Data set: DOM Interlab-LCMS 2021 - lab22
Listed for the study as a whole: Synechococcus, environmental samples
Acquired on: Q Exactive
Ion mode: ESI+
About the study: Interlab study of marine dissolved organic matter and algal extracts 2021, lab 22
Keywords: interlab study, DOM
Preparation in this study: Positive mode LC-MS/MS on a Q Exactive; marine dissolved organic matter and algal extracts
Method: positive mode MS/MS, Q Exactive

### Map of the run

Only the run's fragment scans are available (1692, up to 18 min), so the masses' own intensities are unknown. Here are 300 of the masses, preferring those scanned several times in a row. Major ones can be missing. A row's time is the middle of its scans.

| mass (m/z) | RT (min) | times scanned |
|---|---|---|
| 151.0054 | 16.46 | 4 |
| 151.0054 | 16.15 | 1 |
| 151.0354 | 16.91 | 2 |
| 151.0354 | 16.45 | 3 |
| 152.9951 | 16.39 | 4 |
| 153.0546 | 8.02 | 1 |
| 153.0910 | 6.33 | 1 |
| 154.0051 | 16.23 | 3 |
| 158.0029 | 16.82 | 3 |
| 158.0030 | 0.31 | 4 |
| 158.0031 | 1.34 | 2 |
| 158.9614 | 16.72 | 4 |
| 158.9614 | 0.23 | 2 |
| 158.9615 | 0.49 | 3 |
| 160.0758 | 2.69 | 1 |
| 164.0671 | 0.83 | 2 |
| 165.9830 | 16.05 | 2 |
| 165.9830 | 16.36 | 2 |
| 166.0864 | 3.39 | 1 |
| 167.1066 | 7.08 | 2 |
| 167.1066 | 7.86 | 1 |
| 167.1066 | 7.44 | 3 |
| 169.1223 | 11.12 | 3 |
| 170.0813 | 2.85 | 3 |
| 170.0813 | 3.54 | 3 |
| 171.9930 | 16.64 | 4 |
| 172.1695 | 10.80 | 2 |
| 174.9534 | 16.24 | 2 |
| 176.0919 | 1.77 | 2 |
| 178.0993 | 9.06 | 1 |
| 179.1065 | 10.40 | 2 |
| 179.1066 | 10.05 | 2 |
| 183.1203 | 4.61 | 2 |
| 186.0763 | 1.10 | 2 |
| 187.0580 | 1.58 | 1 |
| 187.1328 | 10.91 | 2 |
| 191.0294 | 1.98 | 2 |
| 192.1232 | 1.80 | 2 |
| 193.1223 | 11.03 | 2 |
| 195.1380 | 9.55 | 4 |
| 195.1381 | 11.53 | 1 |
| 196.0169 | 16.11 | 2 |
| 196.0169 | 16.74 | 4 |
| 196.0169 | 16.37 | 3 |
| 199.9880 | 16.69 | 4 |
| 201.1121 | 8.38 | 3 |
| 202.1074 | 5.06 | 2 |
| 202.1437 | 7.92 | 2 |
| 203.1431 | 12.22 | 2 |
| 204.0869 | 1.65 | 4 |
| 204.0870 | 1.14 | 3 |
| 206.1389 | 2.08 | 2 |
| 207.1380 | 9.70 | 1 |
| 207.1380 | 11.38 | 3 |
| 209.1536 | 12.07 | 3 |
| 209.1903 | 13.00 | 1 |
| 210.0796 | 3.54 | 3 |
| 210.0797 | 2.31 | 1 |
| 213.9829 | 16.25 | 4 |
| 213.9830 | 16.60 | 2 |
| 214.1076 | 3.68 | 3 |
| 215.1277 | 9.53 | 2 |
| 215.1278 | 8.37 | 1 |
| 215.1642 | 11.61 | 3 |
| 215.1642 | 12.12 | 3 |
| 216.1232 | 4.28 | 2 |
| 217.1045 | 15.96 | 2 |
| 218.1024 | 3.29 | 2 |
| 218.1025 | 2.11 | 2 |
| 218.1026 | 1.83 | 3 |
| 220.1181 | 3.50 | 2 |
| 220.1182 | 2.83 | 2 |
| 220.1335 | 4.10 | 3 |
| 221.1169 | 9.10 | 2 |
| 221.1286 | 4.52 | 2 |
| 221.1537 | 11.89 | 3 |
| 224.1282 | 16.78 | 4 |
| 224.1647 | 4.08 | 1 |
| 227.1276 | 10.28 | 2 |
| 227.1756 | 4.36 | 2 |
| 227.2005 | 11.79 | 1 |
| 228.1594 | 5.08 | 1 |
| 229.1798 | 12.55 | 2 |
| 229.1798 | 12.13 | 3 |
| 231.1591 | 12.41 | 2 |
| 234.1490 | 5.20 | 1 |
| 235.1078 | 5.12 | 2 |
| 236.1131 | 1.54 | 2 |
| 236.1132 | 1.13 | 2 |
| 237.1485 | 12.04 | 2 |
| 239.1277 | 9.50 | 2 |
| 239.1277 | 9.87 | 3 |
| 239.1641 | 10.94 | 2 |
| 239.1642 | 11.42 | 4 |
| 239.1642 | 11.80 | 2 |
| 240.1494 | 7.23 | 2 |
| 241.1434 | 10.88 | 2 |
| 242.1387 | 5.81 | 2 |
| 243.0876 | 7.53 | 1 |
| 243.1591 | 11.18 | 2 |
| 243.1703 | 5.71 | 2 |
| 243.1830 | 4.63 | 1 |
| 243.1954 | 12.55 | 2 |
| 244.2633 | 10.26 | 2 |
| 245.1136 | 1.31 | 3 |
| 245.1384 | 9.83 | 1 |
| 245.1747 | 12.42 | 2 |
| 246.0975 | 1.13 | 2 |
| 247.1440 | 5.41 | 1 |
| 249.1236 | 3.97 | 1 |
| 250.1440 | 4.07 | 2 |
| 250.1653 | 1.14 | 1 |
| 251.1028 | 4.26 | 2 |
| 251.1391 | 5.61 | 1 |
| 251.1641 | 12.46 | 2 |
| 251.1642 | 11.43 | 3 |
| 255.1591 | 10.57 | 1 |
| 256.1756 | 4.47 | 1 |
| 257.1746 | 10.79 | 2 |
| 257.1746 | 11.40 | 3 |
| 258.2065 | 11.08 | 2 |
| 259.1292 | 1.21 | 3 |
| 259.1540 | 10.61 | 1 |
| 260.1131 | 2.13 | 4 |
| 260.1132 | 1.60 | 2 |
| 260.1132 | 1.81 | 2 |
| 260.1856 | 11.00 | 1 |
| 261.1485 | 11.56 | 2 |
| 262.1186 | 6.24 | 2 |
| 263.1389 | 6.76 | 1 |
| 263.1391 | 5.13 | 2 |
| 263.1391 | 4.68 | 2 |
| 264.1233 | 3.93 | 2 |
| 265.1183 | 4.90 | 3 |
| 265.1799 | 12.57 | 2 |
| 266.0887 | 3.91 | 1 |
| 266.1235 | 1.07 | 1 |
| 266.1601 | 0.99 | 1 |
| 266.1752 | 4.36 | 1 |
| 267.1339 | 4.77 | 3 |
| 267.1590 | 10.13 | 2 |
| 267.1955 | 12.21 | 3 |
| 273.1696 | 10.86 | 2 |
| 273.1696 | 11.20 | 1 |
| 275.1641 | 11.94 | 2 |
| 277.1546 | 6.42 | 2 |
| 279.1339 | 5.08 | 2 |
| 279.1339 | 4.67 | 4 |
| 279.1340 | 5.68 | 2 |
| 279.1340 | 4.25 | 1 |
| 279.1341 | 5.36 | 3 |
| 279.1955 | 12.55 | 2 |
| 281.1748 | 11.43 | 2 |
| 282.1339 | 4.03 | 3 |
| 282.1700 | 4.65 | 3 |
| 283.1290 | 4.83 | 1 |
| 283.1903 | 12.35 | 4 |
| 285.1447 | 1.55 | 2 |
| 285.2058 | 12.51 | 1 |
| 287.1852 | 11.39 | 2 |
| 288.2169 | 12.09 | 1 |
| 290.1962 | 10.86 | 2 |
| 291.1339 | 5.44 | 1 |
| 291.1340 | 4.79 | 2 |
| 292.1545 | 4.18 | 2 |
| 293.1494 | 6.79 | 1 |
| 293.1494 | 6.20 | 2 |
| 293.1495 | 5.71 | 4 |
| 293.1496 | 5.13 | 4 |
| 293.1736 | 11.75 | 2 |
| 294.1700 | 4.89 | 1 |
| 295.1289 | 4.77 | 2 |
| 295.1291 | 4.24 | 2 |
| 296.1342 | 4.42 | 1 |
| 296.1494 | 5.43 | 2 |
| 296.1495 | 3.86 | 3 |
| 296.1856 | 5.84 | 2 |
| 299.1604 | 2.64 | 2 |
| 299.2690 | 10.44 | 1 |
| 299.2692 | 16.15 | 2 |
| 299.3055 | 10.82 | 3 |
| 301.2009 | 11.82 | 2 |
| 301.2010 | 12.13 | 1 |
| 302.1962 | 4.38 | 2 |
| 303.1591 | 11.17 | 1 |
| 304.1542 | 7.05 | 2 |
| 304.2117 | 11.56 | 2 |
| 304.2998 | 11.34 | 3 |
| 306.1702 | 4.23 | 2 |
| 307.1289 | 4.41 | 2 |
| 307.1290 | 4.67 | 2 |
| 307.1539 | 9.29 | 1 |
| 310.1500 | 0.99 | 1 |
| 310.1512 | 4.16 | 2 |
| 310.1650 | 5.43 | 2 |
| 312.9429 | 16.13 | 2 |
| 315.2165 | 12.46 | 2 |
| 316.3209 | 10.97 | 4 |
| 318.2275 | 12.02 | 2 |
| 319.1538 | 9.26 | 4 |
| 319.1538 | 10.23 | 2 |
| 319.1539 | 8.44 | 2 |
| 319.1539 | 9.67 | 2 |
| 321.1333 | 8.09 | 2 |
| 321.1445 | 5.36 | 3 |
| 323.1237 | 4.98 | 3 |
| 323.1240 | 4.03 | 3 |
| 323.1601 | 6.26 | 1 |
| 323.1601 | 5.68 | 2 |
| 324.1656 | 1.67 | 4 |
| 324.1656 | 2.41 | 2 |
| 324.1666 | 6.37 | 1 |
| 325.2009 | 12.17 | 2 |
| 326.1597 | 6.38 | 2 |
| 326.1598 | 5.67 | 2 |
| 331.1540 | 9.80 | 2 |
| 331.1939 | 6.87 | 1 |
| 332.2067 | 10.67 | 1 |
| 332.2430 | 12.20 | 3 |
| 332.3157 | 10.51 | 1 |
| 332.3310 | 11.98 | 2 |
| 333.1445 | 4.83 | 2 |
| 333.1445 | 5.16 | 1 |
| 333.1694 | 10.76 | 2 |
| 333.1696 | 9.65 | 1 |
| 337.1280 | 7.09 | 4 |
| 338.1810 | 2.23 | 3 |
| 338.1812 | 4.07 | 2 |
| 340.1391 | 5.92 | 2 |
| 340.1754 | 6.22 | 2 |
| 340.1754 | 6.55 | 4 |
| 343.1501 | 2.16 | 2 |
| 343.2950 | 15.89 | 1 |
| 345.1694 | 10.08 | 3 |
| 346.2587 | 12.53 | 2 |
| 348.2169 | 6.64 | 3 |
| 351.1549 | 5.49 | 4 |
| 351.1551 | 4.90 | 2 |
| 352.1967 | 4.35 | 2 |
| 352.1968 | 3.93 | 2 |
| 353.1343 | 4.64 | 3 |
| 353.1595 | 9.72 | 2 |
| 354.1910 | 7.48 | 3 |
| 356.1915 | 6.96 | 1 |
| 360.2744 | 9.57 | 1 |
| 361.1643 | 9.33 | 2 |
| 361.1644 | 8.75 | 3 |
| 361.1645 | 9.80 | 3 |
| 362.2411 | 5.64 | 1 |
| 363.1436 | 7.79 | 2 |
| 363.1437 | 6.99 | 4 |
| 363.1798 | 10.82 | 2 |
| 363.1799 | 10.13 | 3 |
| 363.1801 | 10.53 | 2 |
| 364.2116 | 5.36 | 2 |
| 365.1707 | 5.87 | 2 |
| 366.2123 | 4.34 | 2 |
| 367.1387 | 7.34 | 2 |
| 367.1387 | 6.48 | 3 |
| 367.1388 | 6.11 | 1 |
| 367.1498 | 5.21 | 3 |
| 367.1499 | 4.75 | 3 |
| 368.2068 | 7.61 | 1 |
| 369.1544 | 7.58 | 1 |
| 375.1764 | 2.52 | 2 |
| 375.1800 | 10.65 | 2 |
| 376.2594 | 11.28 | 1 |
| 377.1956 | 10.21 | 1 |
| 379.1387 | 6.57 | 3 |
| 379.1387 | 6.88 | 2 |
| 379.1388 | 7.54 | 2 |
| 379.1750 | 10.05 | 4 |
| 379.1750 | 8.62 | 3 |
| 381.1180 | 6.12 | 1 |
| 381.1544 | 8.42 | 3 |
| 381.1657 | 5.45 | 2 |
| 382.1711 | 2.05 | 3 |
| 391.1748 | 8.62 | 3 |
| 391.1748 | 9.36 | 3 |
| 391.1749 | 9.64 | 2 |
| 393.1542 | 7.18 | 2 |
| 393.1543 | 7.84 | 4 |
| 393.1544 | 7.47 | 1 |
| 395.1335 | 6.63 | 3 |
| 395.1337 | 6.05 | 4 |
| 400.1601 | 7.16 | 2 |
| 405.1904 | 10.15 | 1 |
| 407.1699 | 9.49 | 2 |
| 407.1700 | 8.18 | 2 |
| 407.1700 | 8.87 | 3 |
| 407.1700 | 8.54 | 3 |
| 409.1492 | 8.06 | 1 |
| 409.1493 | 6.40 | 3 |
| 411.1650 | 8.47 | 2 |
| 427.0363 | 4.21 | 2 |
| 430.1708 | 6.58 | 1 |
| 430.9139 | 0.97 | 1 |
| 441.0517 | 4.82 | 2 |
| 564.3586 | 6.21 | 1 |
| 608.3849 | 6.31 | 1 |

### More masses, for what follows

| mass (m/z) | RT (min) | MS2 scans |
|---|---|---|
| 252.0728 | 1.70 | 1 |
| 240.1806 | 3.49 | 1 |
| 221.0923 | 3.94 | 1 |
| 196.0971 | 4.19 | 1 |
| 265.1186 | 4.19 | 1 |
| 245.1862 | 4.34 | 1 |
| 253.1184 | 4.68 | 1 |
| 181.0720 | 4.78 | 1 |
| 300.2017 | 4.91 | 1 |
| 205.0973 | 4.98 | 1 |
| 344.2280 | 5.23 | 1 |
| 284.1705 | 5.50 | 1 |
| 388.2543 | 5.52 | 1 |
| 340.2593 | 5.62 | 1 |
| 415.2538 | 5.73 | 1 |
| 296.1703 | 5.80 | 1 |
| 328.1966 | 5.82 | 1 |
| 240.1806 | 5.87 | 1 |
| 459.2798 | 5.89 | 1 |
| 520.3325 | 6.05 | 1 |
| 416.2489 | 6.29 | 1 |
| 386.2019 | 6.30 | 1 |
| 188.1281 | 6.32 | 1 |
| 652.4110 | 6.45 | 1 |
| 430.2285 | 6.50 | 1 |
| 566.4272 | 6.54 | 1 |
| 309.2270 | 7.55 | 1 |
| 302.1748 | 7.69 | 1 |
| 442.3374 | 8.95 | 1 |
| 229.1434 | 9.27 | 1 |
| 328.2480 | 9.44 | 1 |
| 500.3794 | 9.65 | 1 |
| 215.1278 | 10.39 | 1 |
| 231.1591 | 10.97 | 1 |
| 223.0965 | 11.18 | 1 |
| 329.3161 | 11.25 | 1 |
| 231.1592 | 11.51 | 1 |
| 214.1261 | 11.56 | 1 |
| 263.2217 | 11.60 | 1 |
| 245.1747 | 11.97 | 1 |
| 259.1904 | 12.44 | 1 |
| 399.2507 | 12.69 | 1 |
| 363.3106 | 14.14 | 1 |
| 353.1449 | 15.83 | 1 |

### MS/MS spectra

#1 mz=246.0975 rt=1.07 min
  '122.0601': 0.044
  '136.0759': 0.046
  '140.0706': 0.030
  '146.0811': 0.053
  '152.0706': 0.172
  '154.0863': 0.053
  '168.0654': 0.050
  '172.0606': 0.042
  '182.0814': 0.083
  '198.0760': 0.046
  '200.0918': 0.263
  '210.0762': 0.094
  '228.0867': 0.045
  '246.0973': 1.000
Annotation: Neutral losses: H2O to 228.0867, 2 H2O to 210.0762, CH2O2 to 200.0918, CH2O2 + H2O to 182.0814. Assigned product ions: 210.0762 C10H12NO4+, 200.0918 C9H14NO4+, 182.0814 C9H12NO3+, 152.0706 C8H10NO2+. Tentatively Mycosporine glycine, COC1=C(NCC(=O)O)CC(O)(CO)CC1=O (C10H15NO6, [M+H]+). Confidence 0.53.
Possible structures for C10H15NO6 [M+H]+ (probability):
53% Mycosporine glycine, COC1=C(NCC(=O)O)CC(O)(CO)CC1=O
47% other

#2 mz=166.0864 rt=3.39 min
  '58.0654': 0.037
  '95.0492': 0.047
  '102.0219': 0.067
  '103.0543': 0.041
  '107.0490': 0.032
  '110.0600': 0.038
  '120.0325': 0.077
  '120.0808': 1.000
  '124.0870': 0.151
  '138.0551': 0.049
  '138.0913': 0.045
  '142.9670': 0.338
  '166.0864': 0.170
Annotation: Neutral losses: CH2O2 to 120.0808. Assigned ions: 138.0913 C8H12NO+, 138.0551 C7H8NO2+, 120.0808 C8H10N+, 95.0492 C6H7O+. [M+H]+ of C9H11NO2, probably Phenylalanine, NC(Cc1ccccc1)C(=O)O. Confidence 0.88. Likely class: Carboxylic acids and derivatives.
Possible structures for C9H11NO2 [M+H]+ (probability):
88% Phenylalanine, NC(Cc1ccccc1)C(=O)O
12% other

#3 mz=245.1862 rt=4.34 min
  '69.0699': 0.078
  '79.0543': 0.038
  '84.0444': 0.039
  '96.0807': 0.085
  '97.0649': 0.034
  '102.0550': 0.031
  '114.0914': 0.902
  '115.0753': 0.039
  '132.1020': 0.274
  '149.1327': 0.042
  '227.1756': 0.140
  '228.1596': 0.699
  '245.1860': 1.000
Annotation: Neutral losses: NH3 to 228.1596, H2O to 227.1756. Peaks explained: 228.1596 C12H22NO3+, 227.1756 C12H23N2O2+, 132.1020 C6H14NO2+, 114.0914 C6H12NO+, 96.0807 C6H10N+, 69.0699 C5H9+. [M+H]+ of C12H24N2O3, probably N-(6-aminohexanoyl)-6-aminohexanoic acid, NCCCCCC(=O)NCCCCCC(=O)O. Confidence 0.74. Likely class: Fatty Acyls.
Possible structures for C12H24N2O3 [M+H]+ (probability):
74% N-(6-aminohexanoyl)-6-aminohexanoic acid, NCCCCCC(=O)NCCCCCC(=O)O
26% other

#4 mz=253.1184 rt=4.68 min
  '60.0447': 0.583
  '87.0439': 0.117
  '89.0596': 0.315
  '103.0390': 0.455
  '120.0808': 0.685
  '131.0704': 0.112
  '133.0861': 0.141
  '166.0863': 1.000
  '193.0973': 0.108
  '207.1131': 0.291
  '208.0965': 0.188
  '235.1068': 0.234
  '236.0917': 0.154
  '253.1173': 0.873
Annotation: Neutral losses: NH3 to 236.0917, H2O to 235.1068, CH3NO to 208.0965, CH2O2 to 207.1131. Peaks explained: 166.0863 C9H12NO2+, 120.0808 C8H10N+, 60.0447 C2H6NO+. Likely Ser-phe, NC(CO)C(=O)NC(Cc1ccccc1)C(=O)O or a close isomer (C12H16N2O4, [M+H]+). Confidence 0.75. Likely class: Carboxylic acids and derivatives.

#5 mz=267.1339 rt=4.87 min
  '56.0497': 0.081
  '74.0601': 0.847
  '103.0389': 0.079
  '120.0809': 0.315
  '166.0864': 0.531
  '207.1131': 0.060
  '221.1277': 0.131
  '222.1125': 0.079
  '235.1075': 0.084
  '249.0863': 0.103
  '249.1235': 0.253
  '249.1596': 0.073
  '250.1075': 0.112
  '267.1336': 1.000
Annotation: Assigned ions: 166.0864 C9H12NO2+, 120.0809 C8H10N+, 74.0601 C3H8NO+. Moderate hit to H-Thr-Phe-OH, CC(O)C(N)C(=O)NC(Cc1ccccc1)C(=O)O; C13H18N2O4 as [M+H]+. The formula is firmer than the structure.

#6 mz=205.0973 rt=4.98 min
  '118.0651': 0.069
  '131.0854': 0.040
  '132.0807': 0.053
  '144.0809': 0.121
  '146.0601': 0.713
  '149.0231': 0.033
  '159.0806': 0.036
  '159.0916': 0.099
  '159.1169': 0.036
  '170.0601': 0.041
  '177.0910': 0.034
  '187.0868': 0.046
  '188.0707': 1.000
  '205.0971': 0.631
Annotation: The precursor loses H3N (ammonia) to 188.0707, CH2O2 (formic acid (or H2O + CO)) to 159.0916. Marker ions: 159.0916 tryptophan immonium. [M+H]+ of Tryptophan (C11H12N2O2); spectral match. NC(Cc1c[nH]c2ccccc12)C(=O)O The isomer O=C(O)CNCc1c[nH]c2ccccc12 fits about as well. Belongs to Organoheterocyclic compounds > Indoles and derivatives.

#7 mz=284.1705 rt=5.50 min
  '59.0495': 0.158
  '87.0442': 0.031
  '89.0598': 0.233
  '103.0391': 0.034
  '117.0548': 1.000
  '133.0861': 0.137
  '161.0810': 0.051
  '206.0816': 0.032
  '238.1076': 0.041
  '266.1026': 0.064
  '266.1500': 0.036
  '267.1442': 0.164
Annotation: Neutral losses: NH3 to 267.1442. Peaks explained: 117.0548 C5H9O3+, 89.0598 C4H9O2+. Tentatively COC(=O)COCCOCCOCCOCCO (C11H22O7, [M+NH4]+). Confidence 0.67.
Possible structures for C11H22O7 [M+NH4]+ (probability):
67% COC(=O)COCCOCCOCCOCCO
33% other

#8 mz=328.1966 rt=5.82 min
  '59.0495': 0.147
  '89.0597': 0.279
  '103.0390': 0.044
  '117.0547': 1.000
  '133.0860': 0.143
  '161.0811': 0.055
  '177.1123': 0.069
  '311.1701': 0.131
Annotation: Neutral losses: NH3 to 311.1701. Assigned product ions: 117.0547 C5H9O3+, 89.0597 C4H9O2+. [M+NH4]+ of C13H26O8, probably COC(=O)COCCOCCOCCOCCOCCO. Confidence 0.72. Likely class: Carboxylic acids and derivatives.
Possible structures for C13H26O8 [M+NH4]+ (probability):
72% COC(=O)COCCOCCOCCOCCOCCO
28% other

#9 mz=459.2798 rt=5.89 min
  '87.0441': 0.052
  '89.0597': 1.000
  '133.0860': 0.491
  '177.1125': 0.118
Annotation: Fragments: 177.1125 C8H17O4+, 133.0860 C6H13O3+, 89.0597 C4H9O2+, 87.0441 C4H7O2+. Best structure, with high confidence: decaethylene glycol, OCCOCCOCCOCCOCCOCCOCCOCCOCCOCCO (C20H42O11, [M+H]+). Confidence 0.91. Likely class: Organooxygen compounds.
Possible structures for C20H42O11 [M+H]+ (probability):
91% decaethylene glycol, OCCOCCOCCOCCOCCOCCOCCOCCOCCOCCO
9% other

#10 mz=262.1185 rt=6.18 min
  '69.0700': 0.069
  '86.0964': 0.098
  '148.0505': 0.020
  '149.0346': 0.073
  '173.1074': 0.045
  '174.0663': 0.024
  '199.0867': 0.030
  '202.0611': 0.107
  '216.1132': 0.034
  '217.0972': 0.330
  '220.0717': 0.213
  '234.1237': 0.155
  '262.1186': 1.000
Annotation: Losses: CO (carbon monoxide) to 234.1237, C3H6 (propene) to 220.0717, CH3NO (formamide (or NH3 + CO)) to 217.0972. C13H15N3O3, seen as [M+H]+. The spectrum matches Imazapyr, CC(C)C1(C)N=C(c2ncccc2C(=O)O)NC1=O (MSI level 2).

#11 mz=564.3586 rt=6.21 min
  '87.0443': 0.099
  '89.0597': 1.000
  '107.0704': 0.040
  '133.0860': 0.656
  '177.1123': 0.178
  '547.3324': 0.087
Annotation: Fragment formulas: 133.0860 C6H13O3+, 89.0597 C4H9O2+. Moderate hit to dodecaethylene glycol, OCCOCCOCCOCCOCCOCCOCCOCCOCCOCCOCCOCCO; C24H50O13 as [M+NH4]+. The formula is firmer than the structure. Compound class: Organic oxygen compounds / Organooxygen compounds.

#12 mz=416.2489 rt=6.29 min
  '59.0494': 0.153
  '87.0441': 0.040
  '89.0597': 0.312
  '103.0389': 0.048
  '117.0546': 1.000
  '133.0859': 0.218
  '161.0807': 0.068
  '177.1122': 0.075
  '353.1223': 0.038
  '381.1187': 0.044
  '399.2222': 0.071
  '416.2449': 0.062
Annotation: Fragments: 133.0859 C6H13O3+, 117.0546 C5H9O3+, 89.0597 C4H9O2+, 59.0494 C3H7O+. [M+NH4]+ of C17H34O10; a weak lead is COC(=O)COCCOCCOCCOCCOCCOCCOCCO or something close to it. Confidence 0.52. Likely class: Carboxylic acids and derivatives.
Possible structures for C17H34O10 [M+NH4]+ (probability):
38% COC(=O)COCCOCCOCCOCCOCCOCCOCCO
62% other

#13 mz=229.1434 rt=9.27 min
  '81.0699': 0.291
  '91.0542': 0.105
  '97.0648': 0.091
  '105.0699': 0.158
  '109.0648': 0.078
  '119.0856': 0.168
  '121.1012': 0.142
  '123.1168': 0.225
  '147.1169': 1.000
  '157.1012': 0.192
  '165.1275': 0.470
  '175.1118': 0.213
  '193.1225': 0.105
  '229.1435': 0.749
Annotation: Fragments: 165.1275 C11H17O+, 147.1169 C11H15+. Tentative: FA 12:2;O2 (C12H20O4, [M+H]+). Compound class: fatty acid.

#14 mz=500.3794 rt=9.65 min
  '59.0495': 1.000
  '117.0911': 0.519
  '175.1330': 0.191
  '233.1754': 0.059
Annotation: Assigned ions: 233.1754 C12H25O4+, 175.1330 C9H19O3+, 117.0911 C6H13O2+, 59.0495 C3H7O+. [M+NH4]+ of C24H50O9, probably PPG (8), CC(O)COC(C)COC(C)COC(C)COC(C)COC(C)COC(C)COC(C)CO. Confidence 0.72. Likely class: Organooxygen compounds.
Possible structures for C24H50O9 [M+NH4]+ (probability):
72% PPG (8), CC(O)COC(C)COC(C)COC(C)COC(C)COC(C)COC(C)COC(C)CO
6% CC(O)COC(C)COC(C)COC(C)COCC(C)OCC(C)OCC(C)OCC(C)O
22% other

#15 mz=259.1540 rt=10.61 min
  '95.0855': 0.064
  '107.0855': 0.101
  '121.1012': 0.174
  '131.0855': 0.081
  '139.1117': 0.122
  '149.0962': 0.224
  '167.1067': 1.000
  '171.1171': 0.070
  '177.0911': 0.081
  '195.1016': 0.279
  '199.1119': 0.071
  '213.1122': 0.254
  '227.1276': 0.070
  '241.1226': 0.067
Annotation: Neutral losses: C2H6O to 213.1122. Fragments: 213.1122 C11H17O4+, 195.1016 C11H15O3+, 167.1067 C10H15O2+. [M+H]+ of C13H22O5; a weak lead is dimethyl 4-oxoundecanedioate, COC(=O)CCCCCCC(=O)CCC(=O)OC or something close to it. Confidence 0.50.
Possible structures for C13H22O5 [M+H]+ (probability):
14% dimethyl 4-oxoundecanedioate, COC(=O)CCCCCCC(=O)CCC(=O)OC
86% other

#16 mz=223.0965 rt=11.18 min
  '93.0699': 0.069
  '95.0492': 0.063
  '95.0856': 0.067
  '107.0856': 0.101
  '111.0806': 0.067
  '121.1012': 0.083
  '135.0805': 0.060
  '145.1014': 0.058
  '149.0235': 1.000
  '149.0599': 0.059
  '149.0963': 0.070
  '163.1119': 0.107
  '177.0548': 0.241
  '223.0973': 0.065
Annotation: Neutral losses: C2H6O to 177.0548. Fragments: 177.0548 C10H9O3+, 149.0235 C8H5O3+. [M+H]+ of C12H14O4; a weak lead is Diethyl phthalate, CCOC(=O)c1ccccc1C(=O)OCC or something close to it. Confidence 0.59.
Possible structures for C12H14O4 [M+H]+ (probability):
23% Diethyl phthalate, CCOC(=O)c1ccccc1C(=O)OCC
77% other

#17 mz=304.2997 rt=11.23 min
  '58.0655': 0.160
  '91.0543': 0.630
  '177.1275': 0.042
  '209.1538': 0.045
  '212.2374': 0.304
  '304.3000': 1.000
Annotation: Assigned product ions: 212.2374 C14H30N+, 91.0543 C7H7+, 58.0655 C3H8N+. Benzododecinium, CCCCCCCCCCCC[N+](C)(C)Cc1ccccc1 or a close isomer (C21H38N, [M]+). Confidence 0.96. Likely class: Benzene and substituted derivatives.

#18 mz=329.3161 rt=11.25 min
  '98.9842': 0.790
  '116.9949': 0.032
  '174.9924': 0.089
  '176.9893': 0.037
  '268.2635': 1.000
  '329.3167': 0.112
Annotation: [M+H]+ of C19H40N2O2; a weak lead is N,N-dimethyl-3-(tetradecanoylamino)propan-1-amine oxide, CCCCCCCCCCCCCC(=O)NCCC[N+](C)(C)[O-] or something close to it. Confidence 0.70.

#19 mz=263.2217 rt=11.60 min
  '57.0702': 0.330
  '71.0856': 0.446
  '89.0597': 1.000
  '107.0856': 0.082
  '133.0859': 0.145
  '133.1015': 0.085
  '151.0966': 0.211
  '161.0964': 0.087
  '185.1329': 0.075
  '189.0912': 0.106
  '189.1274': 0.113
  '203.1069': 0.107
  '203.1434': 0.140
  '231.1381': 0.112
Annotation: Assigned product ions: 151.0966 C6H15O4+, 133.1015 C10H13+, 71.0856 C5H11+, 57.0702 C4H9+. [M+H]+ of C14H30O4; a weak lead is 2-[2-(2-octoxyethoxy)ethoxy]ethanol, CCCCCCCCOCCOCCOCCO or something close to it. Confidence 0.51. Likely class: Organooxygen compounds.
Possible structures for C14H30O4 [M+H]+ (probability):
37% 2-[2-(2-octoxyethoxy)ethoxy]ethanol, CCCCCCCCOCCOCCOCCO
63% other

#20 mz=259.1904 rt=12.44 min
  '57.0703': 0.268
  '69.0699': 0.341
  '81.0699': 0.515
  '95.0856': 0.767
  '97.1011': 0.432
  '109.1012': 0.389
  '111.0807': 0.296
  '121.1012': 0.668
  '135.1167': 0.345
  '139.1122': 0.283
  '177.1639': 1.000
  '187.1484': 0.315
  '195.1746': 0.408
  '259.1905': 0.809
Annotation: Neutral losses: CH2O2 + H2O to 195.1746. Fragments: 195.1746 C13H23O+, 177.1639 C13H21+, 121.1012 C9H13+, 97.1011 C7H13+, 95.0856 C7H11+, 81.0699 C6H9+. [M+H]+ of C14H26O4; a weak lead is Tetradecanedioic acid, O=C(O)CCCCCCCCCCCCC(=O)O or something close to it. Confidence 0.70. Likely class: Fatty Acyls.

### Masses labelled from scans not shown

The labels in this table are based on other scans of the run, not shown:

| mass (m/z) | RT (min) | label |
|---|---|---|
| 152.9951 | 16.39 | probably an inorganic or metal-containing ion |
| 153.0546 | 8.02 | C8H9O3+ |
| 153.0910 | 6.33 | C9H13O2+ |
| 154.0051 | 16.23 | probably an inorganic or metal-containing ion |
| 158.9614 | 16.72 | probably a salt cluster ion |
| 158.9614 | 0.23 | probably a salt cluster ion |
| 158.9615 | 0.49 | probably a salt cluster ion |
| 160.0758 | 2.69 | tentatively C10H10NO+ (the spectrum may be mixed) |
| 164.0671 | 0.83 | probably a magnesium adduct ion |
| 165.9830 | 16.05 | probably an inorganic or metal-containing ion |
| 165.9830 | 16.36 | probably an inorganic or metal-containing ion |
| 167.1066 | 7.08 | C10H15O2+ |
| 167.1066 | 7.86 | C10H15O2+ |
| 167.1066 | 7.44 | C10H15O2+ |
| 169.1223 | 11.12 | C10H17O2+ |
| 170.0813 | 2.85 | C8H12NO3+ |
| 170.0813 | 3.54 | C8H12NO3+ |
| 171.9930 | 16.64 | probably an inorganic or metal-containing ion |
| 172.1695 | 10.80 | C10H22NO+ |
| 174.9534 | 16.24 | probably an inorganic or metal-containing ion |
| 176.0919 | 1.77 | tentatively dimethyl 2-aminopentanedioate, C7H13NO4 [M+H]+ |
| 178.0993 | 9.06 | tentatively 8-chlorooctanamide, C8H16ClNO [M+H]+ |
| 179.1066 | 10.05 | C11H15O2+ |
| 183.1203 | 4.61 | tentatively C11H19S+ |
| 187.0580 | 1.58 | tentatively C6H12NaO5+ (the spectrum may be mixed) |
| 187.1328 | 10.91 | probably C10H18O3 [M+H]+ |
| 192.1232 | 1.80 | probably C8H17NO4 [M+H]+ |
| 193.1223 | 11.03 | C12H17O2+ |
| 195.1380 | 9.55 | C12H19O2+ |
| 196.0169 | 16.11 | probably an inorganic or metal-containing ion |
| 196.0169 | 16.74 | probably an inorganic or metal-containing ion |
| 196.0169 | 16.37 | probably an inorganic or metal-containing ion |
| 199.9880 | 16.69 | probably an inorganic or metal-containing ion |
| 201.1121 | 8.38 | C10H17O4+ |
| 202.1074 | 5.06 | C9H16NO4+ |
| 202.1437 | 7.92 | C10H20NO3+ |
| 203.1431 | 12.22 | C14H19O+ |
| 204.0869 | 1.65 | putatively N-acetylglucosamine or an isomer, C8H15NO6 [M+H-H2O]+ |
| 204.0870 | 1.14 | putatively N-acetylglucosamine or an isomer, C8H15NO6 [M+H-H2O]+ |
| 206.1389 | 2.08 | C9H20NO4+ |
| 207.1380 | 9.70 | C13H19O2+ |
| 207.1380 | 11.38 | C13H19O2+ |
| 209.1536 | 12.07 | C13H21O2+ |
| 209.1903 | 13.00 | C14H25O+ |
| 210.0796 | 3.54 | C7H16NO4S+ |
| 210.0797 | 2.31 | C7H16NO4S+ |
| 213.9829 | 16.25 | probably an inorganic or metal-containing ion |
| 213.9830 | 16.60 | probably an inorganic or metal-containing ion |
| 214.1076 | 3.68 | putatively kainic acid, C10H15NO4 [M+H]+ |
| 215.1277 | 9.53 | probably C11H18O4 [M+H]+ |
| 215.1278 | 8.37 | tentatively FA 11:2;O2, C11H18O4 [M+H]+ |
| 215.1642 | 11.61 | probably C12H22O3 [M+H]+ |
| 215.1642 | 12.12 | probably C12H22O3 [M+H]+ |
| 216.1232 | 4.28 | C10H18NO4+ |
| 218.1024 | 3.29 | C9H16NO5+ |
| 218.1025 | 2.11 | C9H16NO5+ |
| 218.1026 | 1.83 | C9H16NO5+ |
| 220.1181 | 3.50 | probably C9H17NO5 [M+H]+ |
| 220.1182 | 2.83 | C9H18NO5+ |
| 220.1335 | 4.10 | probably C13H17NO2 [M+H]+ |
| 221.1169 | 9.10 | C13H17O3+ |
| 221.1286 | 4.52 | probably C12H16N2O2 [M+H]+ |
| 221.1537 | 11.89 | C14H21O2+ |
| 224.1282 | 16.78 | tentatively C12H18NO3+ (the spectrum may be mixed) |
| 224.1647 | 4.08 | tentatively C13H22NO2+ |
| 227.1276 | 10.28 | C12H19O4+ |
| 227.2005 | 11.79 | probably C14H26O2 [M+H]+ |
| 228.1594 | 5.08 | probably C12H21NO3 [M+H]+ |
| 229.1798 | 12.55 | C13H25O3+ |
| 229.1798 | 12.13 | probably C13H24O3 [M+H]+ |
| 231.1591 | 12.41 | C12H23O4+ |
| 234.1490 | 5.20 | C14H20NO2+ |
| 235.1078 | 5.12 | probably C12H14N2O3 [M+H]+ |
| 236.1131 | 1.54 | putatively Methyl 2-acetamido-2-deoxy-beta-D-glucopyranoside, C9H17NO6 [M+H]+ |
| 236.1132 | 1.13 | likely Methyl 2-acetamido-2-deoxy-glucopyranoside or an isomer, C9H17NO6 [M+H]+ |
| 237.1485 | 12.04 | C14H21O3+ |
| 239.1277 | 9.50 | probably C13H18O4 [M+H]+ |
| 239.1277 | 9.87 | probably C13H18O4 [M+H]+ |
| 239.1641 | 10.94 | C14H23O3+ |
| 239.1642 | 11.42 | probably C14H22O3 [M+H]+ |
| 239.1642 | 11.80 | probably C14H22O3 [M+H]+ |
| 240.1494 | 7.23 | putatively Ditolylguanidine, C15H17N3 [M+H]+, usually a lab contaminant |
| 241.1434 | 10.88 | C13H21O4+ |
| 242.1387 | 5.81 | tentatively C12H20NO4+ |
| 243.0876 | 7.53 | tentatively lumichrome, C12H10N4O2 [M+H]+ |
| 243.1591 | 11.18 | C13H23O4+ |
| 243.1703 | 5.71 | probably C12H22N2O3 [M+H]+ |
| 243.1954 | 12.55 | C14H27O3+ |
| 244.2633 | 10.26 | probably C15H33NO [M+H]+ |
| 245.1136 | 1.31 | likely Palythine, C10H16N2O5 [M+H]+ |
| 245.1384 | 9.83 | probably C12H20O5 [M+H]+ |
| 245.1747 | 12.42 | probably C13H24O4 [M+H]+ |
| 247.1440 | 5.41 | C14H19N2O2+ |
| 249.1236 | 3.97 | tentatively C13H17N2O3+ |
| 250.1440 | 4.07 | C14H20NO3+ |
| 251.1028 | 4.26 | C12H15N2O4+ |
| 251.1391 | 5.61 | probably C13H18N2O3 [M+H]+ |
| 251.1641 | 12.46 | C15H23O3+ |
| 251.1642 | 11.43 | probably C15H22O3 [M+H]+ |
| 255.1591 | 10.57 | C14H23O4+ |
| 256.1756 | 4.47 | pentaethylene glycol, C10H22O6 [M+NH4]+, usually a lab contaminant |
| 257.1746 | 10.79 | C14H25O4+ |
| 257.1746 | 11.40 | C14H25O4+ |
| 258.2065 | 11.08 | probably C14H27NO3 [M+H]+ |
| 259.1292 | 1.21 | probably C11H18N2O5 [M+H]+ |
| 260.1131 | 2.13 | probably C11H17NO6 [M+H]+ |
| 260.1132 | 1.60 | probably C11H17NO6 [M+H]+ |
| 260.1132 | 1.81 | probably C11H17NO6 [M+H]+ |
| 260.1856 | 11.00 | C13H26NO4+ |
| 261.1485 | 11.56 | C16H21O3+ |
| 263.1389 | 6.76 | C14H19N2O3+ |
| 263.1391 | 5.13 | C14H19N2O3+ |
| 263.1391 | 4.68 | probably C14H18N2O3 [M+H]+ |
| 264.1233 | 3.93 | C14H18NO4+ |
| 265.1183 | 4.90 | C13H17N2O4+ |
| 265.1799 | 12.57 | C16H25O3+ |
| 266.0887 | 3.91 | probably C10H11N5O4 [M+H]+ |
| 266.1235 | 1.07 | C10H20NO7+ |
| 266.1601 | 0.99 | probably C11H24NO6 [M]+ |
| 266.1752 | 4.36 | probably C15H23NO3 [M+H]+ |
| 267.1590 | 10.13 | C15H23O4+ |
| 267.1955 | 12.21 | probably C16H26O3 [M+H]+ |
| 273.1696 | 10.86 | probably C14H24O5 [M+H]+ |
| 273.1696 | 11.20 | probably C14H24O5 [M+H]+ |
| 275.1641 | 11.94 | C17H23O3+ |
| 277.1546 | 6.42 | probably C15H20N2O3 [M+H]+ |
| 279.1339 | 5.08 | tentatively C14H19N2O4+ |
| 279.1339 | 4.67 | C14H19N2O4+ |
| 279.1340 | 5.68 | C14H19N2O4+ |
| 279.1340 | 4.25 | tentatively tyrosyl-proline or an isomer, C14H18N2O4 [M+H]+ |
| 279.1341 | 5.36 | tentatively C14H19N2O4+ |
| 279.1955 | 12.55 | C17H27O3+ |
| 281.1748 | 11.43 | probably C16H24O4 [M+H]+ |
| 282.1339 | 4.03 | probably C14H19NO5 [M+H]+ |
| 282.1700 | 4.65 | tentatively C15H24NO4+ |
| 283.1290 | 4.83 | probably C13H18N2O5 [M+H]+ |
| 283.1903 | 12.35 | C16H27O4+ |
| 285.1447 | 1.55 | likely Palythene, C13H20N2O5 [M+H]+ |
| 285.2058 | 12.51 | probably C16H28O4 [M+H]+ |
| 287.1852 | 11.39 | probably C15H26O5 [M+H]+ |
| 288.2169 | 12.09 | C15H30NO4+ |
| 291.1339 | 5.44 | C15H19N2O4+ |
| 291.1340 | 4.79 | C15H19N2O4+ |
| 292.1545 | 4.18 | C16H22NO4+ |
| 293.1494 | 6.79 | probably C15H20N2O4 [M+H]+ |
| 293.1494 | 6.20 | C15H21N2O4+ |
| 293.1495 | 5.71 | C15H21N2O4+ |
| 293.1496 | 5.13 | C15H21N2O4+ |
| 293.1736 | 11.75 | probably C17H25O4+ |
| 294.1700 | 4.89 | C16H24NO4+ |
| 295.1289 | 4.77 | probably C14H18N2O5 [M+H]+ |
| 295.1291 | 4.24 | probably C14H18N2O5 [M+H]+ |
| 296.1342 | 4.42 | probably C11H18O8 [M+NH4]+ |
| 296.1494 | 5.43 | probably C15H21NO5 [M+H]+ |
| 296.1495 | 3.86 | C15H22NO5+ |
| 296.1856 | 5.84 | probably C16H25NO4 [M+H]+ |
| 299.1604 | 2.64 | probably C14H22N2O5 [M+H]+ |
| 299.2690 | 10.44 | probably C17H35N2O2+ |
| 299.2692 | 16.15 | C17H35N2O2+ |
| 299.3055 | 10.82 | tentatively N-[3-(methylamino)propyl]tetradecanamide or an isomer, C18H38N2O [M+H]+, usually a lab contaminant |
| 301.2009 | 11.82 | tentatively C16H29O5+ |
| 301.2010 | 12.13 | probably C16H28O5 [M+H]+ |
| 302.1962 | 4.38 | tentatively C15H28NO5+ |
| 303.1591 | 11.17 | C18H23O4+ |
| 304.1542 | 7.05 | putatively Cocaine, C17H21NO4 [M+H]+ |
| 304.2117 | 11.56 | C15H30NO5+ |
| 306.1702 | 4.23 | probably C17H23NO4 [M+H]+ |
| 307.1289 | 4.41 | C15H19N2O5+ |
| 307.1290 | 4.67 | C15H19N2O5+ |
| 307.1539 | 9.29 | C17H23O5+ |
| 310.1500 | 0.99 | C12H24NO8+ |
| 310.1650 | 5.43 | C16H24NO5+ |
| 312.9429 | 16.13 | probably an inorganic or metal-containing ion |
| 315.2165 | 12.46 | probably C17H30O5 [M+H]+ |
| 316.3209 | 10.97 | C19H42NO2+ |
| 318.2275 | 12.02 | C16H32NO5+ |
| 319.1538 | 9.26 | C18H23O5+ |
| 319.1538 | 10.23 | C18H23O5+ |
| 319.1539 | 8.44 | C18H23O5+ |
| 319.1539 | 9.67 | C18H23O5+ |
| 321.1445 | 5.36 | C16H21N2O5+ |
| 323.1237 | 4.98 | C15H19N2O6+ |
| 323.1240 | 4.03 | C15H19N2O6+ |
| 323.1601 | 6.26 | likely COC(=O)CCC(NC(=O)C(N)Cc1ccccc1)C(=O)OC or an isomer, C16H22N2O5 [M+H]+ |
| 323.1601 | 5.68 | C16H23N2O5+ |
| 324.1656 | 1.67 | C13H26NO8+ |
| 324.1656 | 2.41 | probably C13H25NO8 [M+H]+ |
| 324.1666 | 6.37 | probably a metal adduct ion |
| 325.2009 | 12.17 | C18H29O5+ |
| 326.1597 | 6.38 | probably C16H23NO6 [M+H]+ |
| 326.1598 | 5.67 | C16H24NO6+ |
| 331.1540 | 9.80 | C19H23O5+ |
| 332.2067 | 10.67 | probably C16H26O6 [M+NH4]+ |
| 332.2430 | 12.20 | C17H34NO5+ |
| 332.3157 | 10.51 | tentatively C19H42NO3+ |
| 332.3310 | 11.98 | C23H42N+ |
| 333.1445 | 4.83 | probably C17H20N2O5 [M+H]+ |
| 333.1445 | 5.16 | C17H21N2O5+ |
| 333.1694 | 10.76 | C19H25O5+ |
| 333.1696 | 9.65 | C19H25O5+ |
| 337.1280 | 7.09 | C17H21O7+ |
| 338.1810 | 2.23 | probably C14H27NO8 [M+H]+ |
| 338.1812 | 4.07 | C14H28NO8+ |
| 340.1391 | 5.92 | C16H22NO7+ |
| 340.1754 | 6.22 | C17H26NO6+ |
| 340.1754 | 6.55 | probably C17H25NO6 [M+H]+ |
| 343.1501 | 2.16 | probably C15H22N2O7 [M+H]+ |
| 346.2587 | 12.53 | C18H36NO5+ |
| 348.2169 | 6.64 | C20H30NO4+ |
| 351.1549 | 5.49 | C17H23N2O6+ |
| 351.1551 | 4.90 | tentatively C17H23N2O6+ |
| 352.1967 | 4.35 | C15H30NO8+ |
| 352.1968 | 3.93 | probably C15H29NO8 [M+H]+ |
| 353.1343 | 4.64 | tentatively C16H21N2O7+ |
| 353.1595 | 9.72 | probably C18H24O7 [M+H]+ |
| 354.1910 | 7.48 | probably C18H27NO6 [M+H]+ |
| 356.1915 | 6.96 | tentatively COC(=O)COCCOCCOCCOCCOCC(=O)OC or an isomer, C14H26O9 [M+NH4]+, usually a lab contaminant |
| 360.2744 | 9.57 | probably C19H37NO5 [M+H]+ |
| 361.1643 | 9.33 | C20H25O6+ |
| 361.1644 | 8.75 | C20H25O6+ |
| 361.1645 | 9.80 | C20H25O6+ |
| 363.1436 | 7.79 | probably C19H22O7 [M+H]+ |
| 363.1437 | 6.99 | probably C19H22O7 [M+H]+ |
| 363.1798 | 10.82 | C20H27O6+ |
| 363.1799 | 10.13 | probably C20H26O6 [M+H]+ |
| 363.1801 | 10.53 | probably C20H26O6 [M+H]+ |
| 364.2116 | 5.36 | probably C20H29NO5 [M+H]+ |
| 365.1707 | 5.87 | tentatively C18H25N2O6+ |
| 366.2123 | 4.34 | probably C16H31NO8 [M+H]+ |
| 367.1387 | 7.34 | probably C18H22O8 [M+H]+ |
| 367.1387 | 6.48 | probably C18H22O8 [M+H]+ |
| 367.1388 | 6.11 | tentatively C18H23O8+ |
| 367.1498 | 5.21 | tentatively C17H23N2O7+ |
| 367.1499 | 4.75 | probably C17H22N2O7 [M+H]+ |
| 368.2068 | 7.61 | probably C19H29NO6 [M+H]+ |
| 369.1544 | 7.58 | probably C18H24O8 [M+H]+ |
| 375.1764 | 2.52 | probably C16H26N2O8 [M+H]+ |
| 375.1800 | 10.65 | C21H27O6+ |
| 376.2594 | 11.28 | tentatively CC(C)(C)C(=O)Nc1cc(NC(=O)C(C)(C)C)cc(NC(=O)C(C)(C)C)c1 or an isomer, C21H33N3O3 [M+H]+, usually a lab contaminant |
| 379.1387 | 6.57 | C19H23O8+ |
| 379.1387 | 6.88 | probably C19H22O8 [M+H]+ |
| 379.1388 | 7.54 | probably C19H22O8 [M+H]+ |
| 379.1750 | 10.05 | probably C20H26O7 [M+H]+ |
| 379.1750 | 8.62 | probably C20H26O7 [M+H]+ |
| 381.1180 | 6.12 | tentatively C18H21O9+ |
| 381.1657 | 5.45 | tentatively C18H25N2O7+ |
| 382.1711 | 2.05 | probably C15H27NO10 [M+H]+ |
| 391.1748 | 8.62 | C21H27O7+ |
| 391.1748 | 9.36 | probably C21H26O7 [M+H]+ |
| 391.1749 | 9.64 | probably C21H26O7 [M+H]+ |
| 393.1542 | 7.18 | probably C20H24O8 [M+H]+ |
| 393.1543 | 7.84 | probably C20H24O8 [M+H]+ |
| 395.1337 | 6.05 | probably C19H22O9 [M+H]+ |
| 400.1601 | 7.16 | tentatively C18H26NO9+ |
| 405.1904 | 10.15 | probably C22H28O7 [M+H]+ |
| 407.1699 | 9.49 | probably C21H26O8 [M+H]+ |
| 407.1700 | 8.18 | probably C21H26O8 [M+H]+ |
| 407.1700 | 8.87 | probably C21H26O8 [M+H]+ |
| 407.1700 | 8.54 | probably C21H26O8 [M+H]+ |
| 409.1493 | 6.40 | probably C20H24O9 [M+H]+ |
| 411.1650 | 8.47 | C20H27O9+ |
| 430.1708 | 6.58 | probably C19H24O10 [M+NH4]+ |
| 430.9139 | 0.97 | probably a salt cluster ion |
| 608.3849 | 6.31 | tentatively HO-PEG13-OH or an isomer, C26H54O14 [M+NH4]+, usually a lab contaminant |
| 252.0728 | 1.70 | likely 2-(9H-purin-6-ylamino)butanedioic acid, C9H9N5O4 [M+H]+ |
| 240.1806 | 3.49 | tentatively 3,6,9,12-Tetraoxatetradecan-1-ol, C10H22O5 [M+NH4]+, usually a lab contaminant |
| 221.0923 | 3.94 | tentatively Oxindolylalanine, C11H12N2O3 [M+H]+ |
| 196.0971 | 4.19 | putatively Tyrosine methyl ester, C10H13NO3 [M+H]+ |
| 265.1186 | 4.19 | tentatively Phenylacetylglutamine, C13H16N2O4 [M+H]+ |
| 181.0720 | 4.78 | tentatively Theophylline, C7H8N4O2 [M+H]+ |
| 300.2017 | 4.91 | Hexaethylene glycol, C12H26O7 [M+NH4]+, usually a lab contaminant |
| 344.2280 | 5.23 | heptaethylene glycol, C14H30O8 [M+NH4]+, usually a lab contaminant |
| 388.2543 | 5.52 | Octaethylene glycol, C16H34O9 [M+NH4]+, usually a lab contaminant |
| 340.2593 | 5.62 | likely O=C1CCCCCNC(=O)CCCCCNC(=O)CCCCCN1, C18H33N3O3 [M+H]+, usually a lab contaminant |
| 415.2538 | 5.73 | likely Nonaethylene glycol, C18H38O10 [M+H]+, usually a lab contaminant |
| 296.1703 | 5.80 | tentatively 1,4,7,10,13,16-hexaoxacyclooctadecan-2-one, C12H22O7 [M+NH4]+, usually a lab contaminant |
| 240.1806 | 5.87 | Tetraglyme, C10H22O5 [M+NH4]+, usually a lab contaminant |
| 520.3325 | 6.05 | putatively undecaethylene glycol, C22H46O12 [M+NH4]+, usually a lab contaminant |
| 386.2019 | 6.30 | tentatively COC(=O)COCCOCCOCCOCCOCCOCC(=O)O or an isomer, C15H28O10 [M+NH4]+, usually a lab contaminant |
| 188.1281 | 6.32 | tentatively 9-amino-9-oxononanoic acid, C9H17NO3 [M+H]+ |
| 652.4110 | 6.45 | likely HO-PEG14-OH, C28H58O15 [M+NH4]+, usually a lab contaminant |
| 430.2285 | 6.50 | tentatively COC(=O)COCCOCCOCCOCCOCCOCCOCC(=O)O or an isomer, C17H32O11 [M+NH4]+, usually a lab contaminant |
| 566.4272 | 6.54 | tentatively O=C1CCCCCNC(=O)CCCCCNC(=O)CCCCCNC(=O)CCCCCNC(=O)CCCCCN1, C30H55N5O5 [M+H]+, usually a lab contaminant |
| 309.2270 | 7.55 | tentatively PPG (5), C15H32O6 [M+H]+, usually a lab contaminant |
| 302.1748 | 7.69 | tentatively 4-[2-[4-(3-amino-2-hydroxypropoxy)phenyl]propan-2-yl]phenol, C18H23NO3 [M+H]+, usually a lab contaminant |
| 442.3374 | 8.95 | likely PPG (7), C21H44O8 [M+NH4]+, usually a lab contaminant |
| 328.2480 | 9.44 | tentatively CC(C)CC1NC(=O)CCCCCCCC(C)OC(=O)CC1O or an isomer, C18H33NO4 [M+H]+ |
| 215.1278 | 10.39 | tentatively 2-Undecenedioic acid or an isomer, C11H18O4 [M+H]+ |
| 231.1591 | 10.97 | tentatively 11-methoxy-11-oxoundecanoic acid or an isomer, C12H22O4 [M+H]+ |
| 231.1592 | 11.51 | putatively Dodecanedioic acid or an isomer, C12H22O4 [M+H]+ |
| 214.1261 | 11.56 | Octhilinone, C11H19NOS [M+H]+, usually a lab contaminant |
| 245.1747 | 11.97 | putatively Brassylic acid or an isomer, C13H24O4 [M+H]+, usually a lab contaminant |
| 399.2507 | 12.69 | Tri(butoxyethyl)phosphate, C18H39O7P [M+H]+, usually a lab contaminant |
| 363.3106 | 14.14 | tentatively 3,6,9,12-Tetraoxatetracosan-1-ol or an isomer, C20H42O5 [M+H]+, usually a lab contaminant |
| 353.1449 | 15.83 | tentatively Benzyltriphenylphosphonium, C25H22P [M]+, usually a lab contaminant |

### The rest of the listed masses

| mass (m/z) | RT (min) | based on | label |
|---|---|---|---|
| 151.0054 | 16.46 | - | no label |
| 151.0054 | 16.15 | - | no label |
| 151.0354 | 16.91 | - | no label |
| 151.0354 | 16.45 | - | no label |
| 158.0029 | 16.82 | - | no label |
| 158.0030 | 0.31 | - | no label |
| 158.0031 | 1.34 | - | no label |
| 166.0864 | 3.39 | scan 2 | likely Phenylalanine, C9H11NO2 [M+H]+ |
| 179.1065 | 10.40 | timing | probably [M+H-2H2O]+ of the molecule that gives 215.1278 (tentatively 2-Undecenedioic acid or an isomer) |
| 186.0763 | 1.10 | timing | probably [M+H-2H2O]+ of the molecule that gives 204.0870 (putatively N-acetylglucosamine or an isomer) |
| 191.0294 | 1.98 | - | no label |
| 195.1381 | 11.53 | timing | probably [M+H-2H2O]+ of the molecule that gives 231.1592 (putatively Dodecanedioic acid or an isomer) |
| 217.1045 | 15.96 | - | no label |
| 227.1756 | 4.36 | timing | probably [M+H-H2O]+ of the molecule that gives 245.1862 (likely N-(6-aminohexanoyl)-6-aminohexanoic acid), usually a lab contaminant |
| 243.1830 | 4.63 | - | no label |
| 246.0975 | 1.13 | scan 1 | tentatively Mycosporine glycine, C10H15NO6 [M+H]+ |
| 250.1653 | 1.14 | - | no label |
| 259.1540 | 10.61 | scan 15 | tentatively dimethyl 4-oxoundecanedioate or an isomer, C13H22O5 [M+H]+ |
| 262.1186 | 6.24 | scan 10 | putatively Imazapyr, C13H15N3O3 [M+H]+ |
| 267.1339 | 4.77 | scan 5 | tentatively H-Thr-Phe-OH or an isomer, C13H18N2O4 [M+H]+ |
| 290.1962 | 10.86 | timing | probably [M+NH4]+ of the molecule that gives 273.1696 (C14H24O5) |
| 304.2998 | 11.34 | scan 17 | Benzododecinium or an isomer, C21H38N [M]+, usually a lab contaminant |
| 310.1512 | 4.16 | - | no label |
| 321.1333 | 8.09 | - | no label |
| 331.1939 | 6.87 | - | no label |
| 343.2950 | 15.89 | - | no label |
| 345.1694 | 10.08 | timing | probably [M+H-H2O]+ of the molecule that gives 363.1799 (C20H26O6) |
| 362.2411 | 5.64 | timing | probably [M+Na]+ of the molecule that gives 340.2593 (likely O=C1CCCCCNC(=O)CCCCCNC(=O)CCCCCN1), usually a lab contaminant |
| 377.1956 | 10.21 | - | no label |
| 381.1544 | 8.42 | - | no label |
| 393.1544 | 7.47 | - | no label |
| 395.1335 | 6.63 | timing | probably [M+H-H2O]+ of the molecule that gives 430.1708 (C19H24O10) |
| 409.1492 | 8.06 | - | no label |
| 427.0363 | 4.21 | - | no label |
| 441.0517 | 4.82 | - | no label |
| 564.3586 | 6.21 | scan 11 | tentatively dodecaethylene glycol or an isomer, C24H50O13 [M+NH4]+, usually a lab contaminant |
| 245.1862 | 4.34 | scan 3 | likely N-(6-aminohexanoyl)-6-aminohexanoic acid, C12H24N2O3 [M+H]+, usually a lab contaminant |
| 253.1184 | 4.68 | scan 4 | likely Ser-phe or an isomer, C12H16N2O4 [M+H]+ |
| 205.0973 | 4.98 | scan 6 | putatively Tryptophan or an isomer, C11H12N2O2 [M+H]+ |
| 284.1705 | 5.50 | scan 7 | tentatively COC(=O)COCCOCCOCCOCCO, C11H22O7 [M+NH4]+, usually a lab contaminant |
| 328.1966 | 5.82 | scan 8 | likely COC(=O)COCCOCCOCCOCCOCCO, C13H26O8 [M+NH4]+, usually a lab contaminant |
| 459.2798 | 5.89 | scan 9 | decaethylene glycol, C20H42O11 [M+H]+, usually a lab contaminant |
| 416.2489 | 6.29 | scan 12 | tentatively COC(=O)COCCOCCOCCOCCOCCOCCOCCO or an isomer, C17H34O10 [M+NH4]+, usually a lab contaminant |
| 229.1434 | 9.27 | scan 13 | tentatively FA 12:2;O2 or an isomer, C12H20O4 [M+H]+ |
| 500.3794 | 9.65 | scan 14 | likely PPG (8), C24H50O9 [M+NH4]+, usually a lab contaminant |
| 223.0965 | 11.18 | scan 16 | tentatively Diethyl phthalate or an isomer, C12H14O4 [M+H]+, usually a lab contaminant |
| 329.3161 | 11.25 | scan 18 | tentatively N,N-dimethyl-3-(tetradecanoylamino)propan-1-amine oxide or an isomer, C19H40N2O2 [M+H]+, usually a lab contaminant |
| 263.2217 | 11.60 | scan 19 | tentatively 2-[2-(2-octoxyethoxy)ethoxy]ethanol or an isomer, C14H30O4 [M+H]+, usually a lab contaminant |
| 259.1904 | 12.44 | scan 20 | tentatively Tetradecanedioic acid or an isomer, C14H26O4 [M+H]+ |

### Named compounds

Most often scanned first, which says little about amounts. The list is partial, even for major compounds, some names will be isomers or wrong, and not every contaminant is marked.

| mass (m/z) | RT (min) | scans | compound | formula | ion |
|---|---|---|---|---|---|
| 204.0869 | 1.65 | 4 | putatively N-acetylglucosamine or an isomer | C8H15NO6 | [M+H-H2O]+ |
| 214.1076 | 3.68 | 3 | putatively kainic acid | C10H15NO4 | [M+H]+ |
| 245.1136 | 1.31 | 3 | likely Palythine | C10H16N2O5 | [M+H]+ |
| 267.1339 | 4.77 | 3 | tentatively H-Thr-Phe-OH or an isomer | C13H18N2O4 | [M+H]+ |
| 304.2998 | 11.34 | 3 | Benzododecinium or an isomer, usually a lab contaminant | C21H38N | [M]+ |
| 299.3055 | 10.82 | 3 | tentatively N-[3-(methylamino)propyl]tetradecanamide or an isomer, usually a lab contaminant | C18H38N2O | [M+H]+ |
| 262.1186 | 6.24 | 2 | putatively Imazapyr | C13H15N3O3 | [M+H]+ |
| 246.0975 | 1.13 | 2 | tentatively Mycosporine glycine | C10H15NO6 | [M+H]+ |
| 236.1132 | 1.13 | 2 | likely Methyl 2-acetamido-2-deoxy-glucopyranoside or an isomer | C9H17NO6 | [M+H]+ |
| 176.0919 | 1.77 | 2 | tentatively dimethyl 2-aminopentanedioate | C7H13NO4 | [M+H]+ |
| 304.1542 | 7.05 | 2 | putatively Cocaine | C17H21NO4 | [M+H]+ |
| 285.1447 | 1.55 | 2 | likely Palythene | C13H20N2O5 | [M+H]+ |
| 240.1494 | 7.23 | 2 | putatively Ditolylguanidine, usually a lab contaminant | C15H17N3 | [M+H]+ |
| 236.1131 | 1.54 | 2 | putatively Methyl 2-acetamido-2-deoxy-beta-D-glucopyranoside | C9H17NO6 | [M+H]+ |
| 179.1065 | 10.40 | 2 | tentatively 2-Undecenedioic acid or an isomer | C11H18O4 | probably [M+H-2H2O]+ |
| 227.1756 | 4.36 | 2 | likely N-(6-aminohexanoyl)-6-aminohexanoic acid, usually a lab contaminant | C12H24N2O3 | probably [M+H-H2O]+ |
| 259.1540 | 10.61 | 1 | tentatively dimethyl 4-oxoundecanedioate or an isomer | C13H22O5 | [M+H]+ |
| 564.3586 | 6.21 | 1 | tentatively dodecaethylene glycol or an isomer, usually a lab contaminant | C24H50O13 | [M+NH4]+ |
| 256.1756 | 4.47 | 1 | pentaethylene glycol, usually a lab contaminant | C10H22O6 | [M+NH4]+ |
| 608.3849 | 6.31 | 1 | tentatively HO-PEG13-OH or an isomer, usually a lab contaminant | C26H54O14 | [M+NH4]+ |
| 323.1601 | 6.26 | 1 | likely COC(=O)CCC(NC(=O)C(N)Cc1ccccc1)C(=O)OC or an isomer | C16H22N2O5 | [M+H]+ |
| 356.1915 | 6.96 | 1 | tentatively COC(=O)COCCOCCOCCOCCOCC(=O)OC or an isomer, usually a lab contaminant | C14H26O9 | [M+NH4]+ |
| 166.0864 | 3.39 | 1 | likely Phenylalanine | C9H11NO2 | [M+H]+ |
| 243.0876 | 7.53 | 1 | tentatively lumichrome | C12H10N4O2 | [M+H]+ |
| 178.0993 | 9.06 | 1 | tentatively 8-chlorooctanamide | C8H16ClNO | [M+H]+ |
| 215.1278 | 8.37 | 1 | tentatively FA 11:2;O2 | C11H18O4 | [M+H]+ |
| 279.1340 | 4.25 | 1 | tentatively tyrosyl-proline or an isomer | C14H18N2O4 | [M+H]+ |
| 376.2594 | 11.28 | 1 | tentatively CC(C)(C)C(=O)Nc1cc(NC(=O)C(C)(C)C)cc(NC(=O)C(C)(C)C)c1 or an isomer, usually a lab contaminant | C21H33N3O3 | [M+H]+ |
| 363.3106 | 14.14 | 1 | tentatively 3,6,9,12-Tetraoxatetracosan-1-ol or an isomer, usually a lab contaminant | C20H42O5 | [M+H]+ |
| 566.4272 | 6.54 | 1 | tentatively O=C1CCCCCNC(=O)CCCCCNC(=O)CCCCCNC(=O)CCCCCNC(=O)CCCCCN1, usually a lab contaminant | C30H55N5O5 | [M+H]+ |
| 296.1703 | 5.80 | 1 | tentatively 1,4,7,10,13,16-hexaoxacyclooctadecan-2-one, usually a lab contaminant | C12H22O7 | [M+NH4]+ |
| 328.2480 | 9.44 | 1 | tentatively CC(C)CC1NC(=O)CCCCCCCC(C)OC(=O)CC1O or an isomer | C18H33NO4 | [M+H]+ |
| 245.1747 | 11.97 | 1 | putatively Brassylic acid or an isomer, usually a lab contaminant | C13H24O4 | [M+H]+ |
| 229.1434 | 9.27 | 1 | tentatively FA 12:2;O2 or an isomer | C12H20O4 | [M+H]+ |
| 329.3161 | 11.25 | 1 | tentatively N,N-dimethyl-3-(tetradecanoylamino)propan-1-amine oxide or an isomer, usually a lab contaminant | C19H40N2O2 | [M+H]+ |
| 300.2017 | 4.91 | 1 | Hexaethylene glycol, usually a lab contaminant | C12H26O7 | [M+NH4]+ |
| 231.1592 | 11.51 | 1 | putatively Dodecanedioic acid or an isomer | C12H22O4 | [M+H]+ |
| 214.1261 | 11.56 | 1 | Octhilinone, usually a lab contaminant | C11H19NOS | [M+H]+ |
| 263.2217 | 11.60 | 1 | tentatively 2-[2-(2-octoxyethoxy)ethoxy]ethanol or an isomer, usually a lab contaminant | C14H30O4 | [M+H]+ |
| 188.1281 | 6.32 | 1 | tentatively 9-amino-9-oxononanoic acid | C9H17NO3 | [M+H]+ |
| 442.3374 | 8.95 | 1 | likely PPG (7), usually a lab contaminant | C21H44O8 | [M+NH4]+ |
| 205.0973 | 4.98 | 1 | putatively Tryptophan or an isomer | C11H12N2O2 | [M+H]+ |
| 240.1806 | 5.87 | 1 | Tetraglyme, usually a lab contaminant | C10H22O5 | [M+NH4]+ |
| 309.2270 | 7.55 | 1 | tentatively PPG (5), usually a lab contaminant | C15H32O6 | [M+H]+ |
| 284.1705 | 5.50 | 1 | tentatively COC(=O)COCCOCCOCCOCCO, usually a lab contaminant | C11H22O7 | [M+NH4]+ |
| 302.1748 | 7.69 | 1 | tentatively 4-[2-[4-(3-amino-2-hydroxypropoxy)phenyl]propan-2-yl]phenol, usually a lab contaminant | C18H23NO3 | [M+H]+ |
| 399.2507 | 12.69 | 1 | Tri(butoxyethyl)phosphate, usually a lab contaminant | C18H39O7P | [M+H]+ |
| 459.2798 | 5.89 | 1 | decaethylene glycol, usually a lab contaminant | C20H42O11 | [M+H]+ |
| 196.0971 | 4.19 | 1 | putatively Tyrosine methyl ester | C10H13NO3 | [M+H]+ |
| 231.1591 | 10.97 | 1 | tentatively 11-methoxy-11-oxoundecanoic acid or an isomer | C12H22O4 | [M+H]+ |
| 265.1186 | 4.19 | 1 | tentatively Phenylacetylglutamine | C13H16N2O4 | [M+H]+ |
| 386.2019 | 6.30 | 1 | tentatively COC(=O)COCCOCCOCCOCCOCCOCC(=O)O or an isomer, usually a lab contaminant | C15H28O10 | [M+NH4]+ |
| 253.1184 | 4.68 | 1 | likely Ser-phe or an isomer | C12H16N2O4 | [M+H]+ |
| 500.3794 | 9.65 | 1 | likely PPG (8), usually a lab contaminant | C24H50O9 | [M+NH4]+ |
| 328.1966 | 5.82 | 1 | likely COC(=O)COCCOCCOCCOCCOCCO, usually a lab contaminant | C13H26O8 | [M+NH4]+ |
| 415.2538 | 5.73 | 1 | likely Nonaethylene glycol, usually a lab contaminant | C18H38O10 | [M+H]+ |
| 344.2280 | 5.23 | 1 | heptaethylene glycol, usually a lab contaminant | C14H30O8 | [M+NH4]+ |
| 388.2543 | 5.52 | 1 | Octaethylene glycol, usually a lab contaminant | C16H34O9 | [M+NH4]+ |
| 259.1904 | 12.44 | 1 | tentatively Tetradecanedioic acid or an isomer | C14H26O4 | [M+H]+ |
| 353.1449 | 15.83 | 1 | tentatively Benzyltriphenylphosphonium, usually a lab contaminant | C25H22P | [M]+ |
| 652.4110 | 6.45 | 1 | likely HO-PEG14-OH, usually a lab contaminant | C28H58O15 | [M+NH4]+ |
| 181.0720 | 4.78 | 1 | tentatively Theophylline | C7H8N4O2 | [M+H]+ |
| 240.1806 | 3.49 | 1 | tentatively 3,6,9,12-Tetraoxatetradecan-1-ol, usually a lab contaminant | C10H22O5 | [M+NH4]+ |
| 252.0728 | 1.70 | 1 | likely 2-(9H-purin-6-ylamino)butanedioic acid | C9H9N5O4 | [M+H]+ |
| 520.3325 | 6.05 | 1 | putatively undecaethylene glycol, usually a lab contaminant | C22H46O12 | [M+NH4]+ |
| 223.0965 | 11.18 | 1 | tentatively Diethyl phthalate or an isomer, usually a lab contaminant | C12H14O4 | [M+H]+ |
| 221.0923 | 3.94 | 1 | tentatively Oxindolylalanine | C11H12N2O3 | [M+H]+ |
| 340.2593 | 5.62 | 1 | likely O=C1CCCCCNC(=O)CCCCCNC(=O)CCCCCN1, usually a lab contaminant | C18H33N3O3 | [M+H]+ |
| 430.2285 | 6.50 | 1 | tentatively COC(=O)COCCOCCOCCOCCOCCOCCOCC(=O)O or an isomer, usually a lab contaminant | C17H32O11 | [M+NH4]+ |
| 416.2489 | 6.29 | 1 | tentatively COC(=O)COCCOCCOCCOCCOCCOCCOCCO or an isomer, usually a lab contaminant | C17H34O10 | [M+NH4]+ |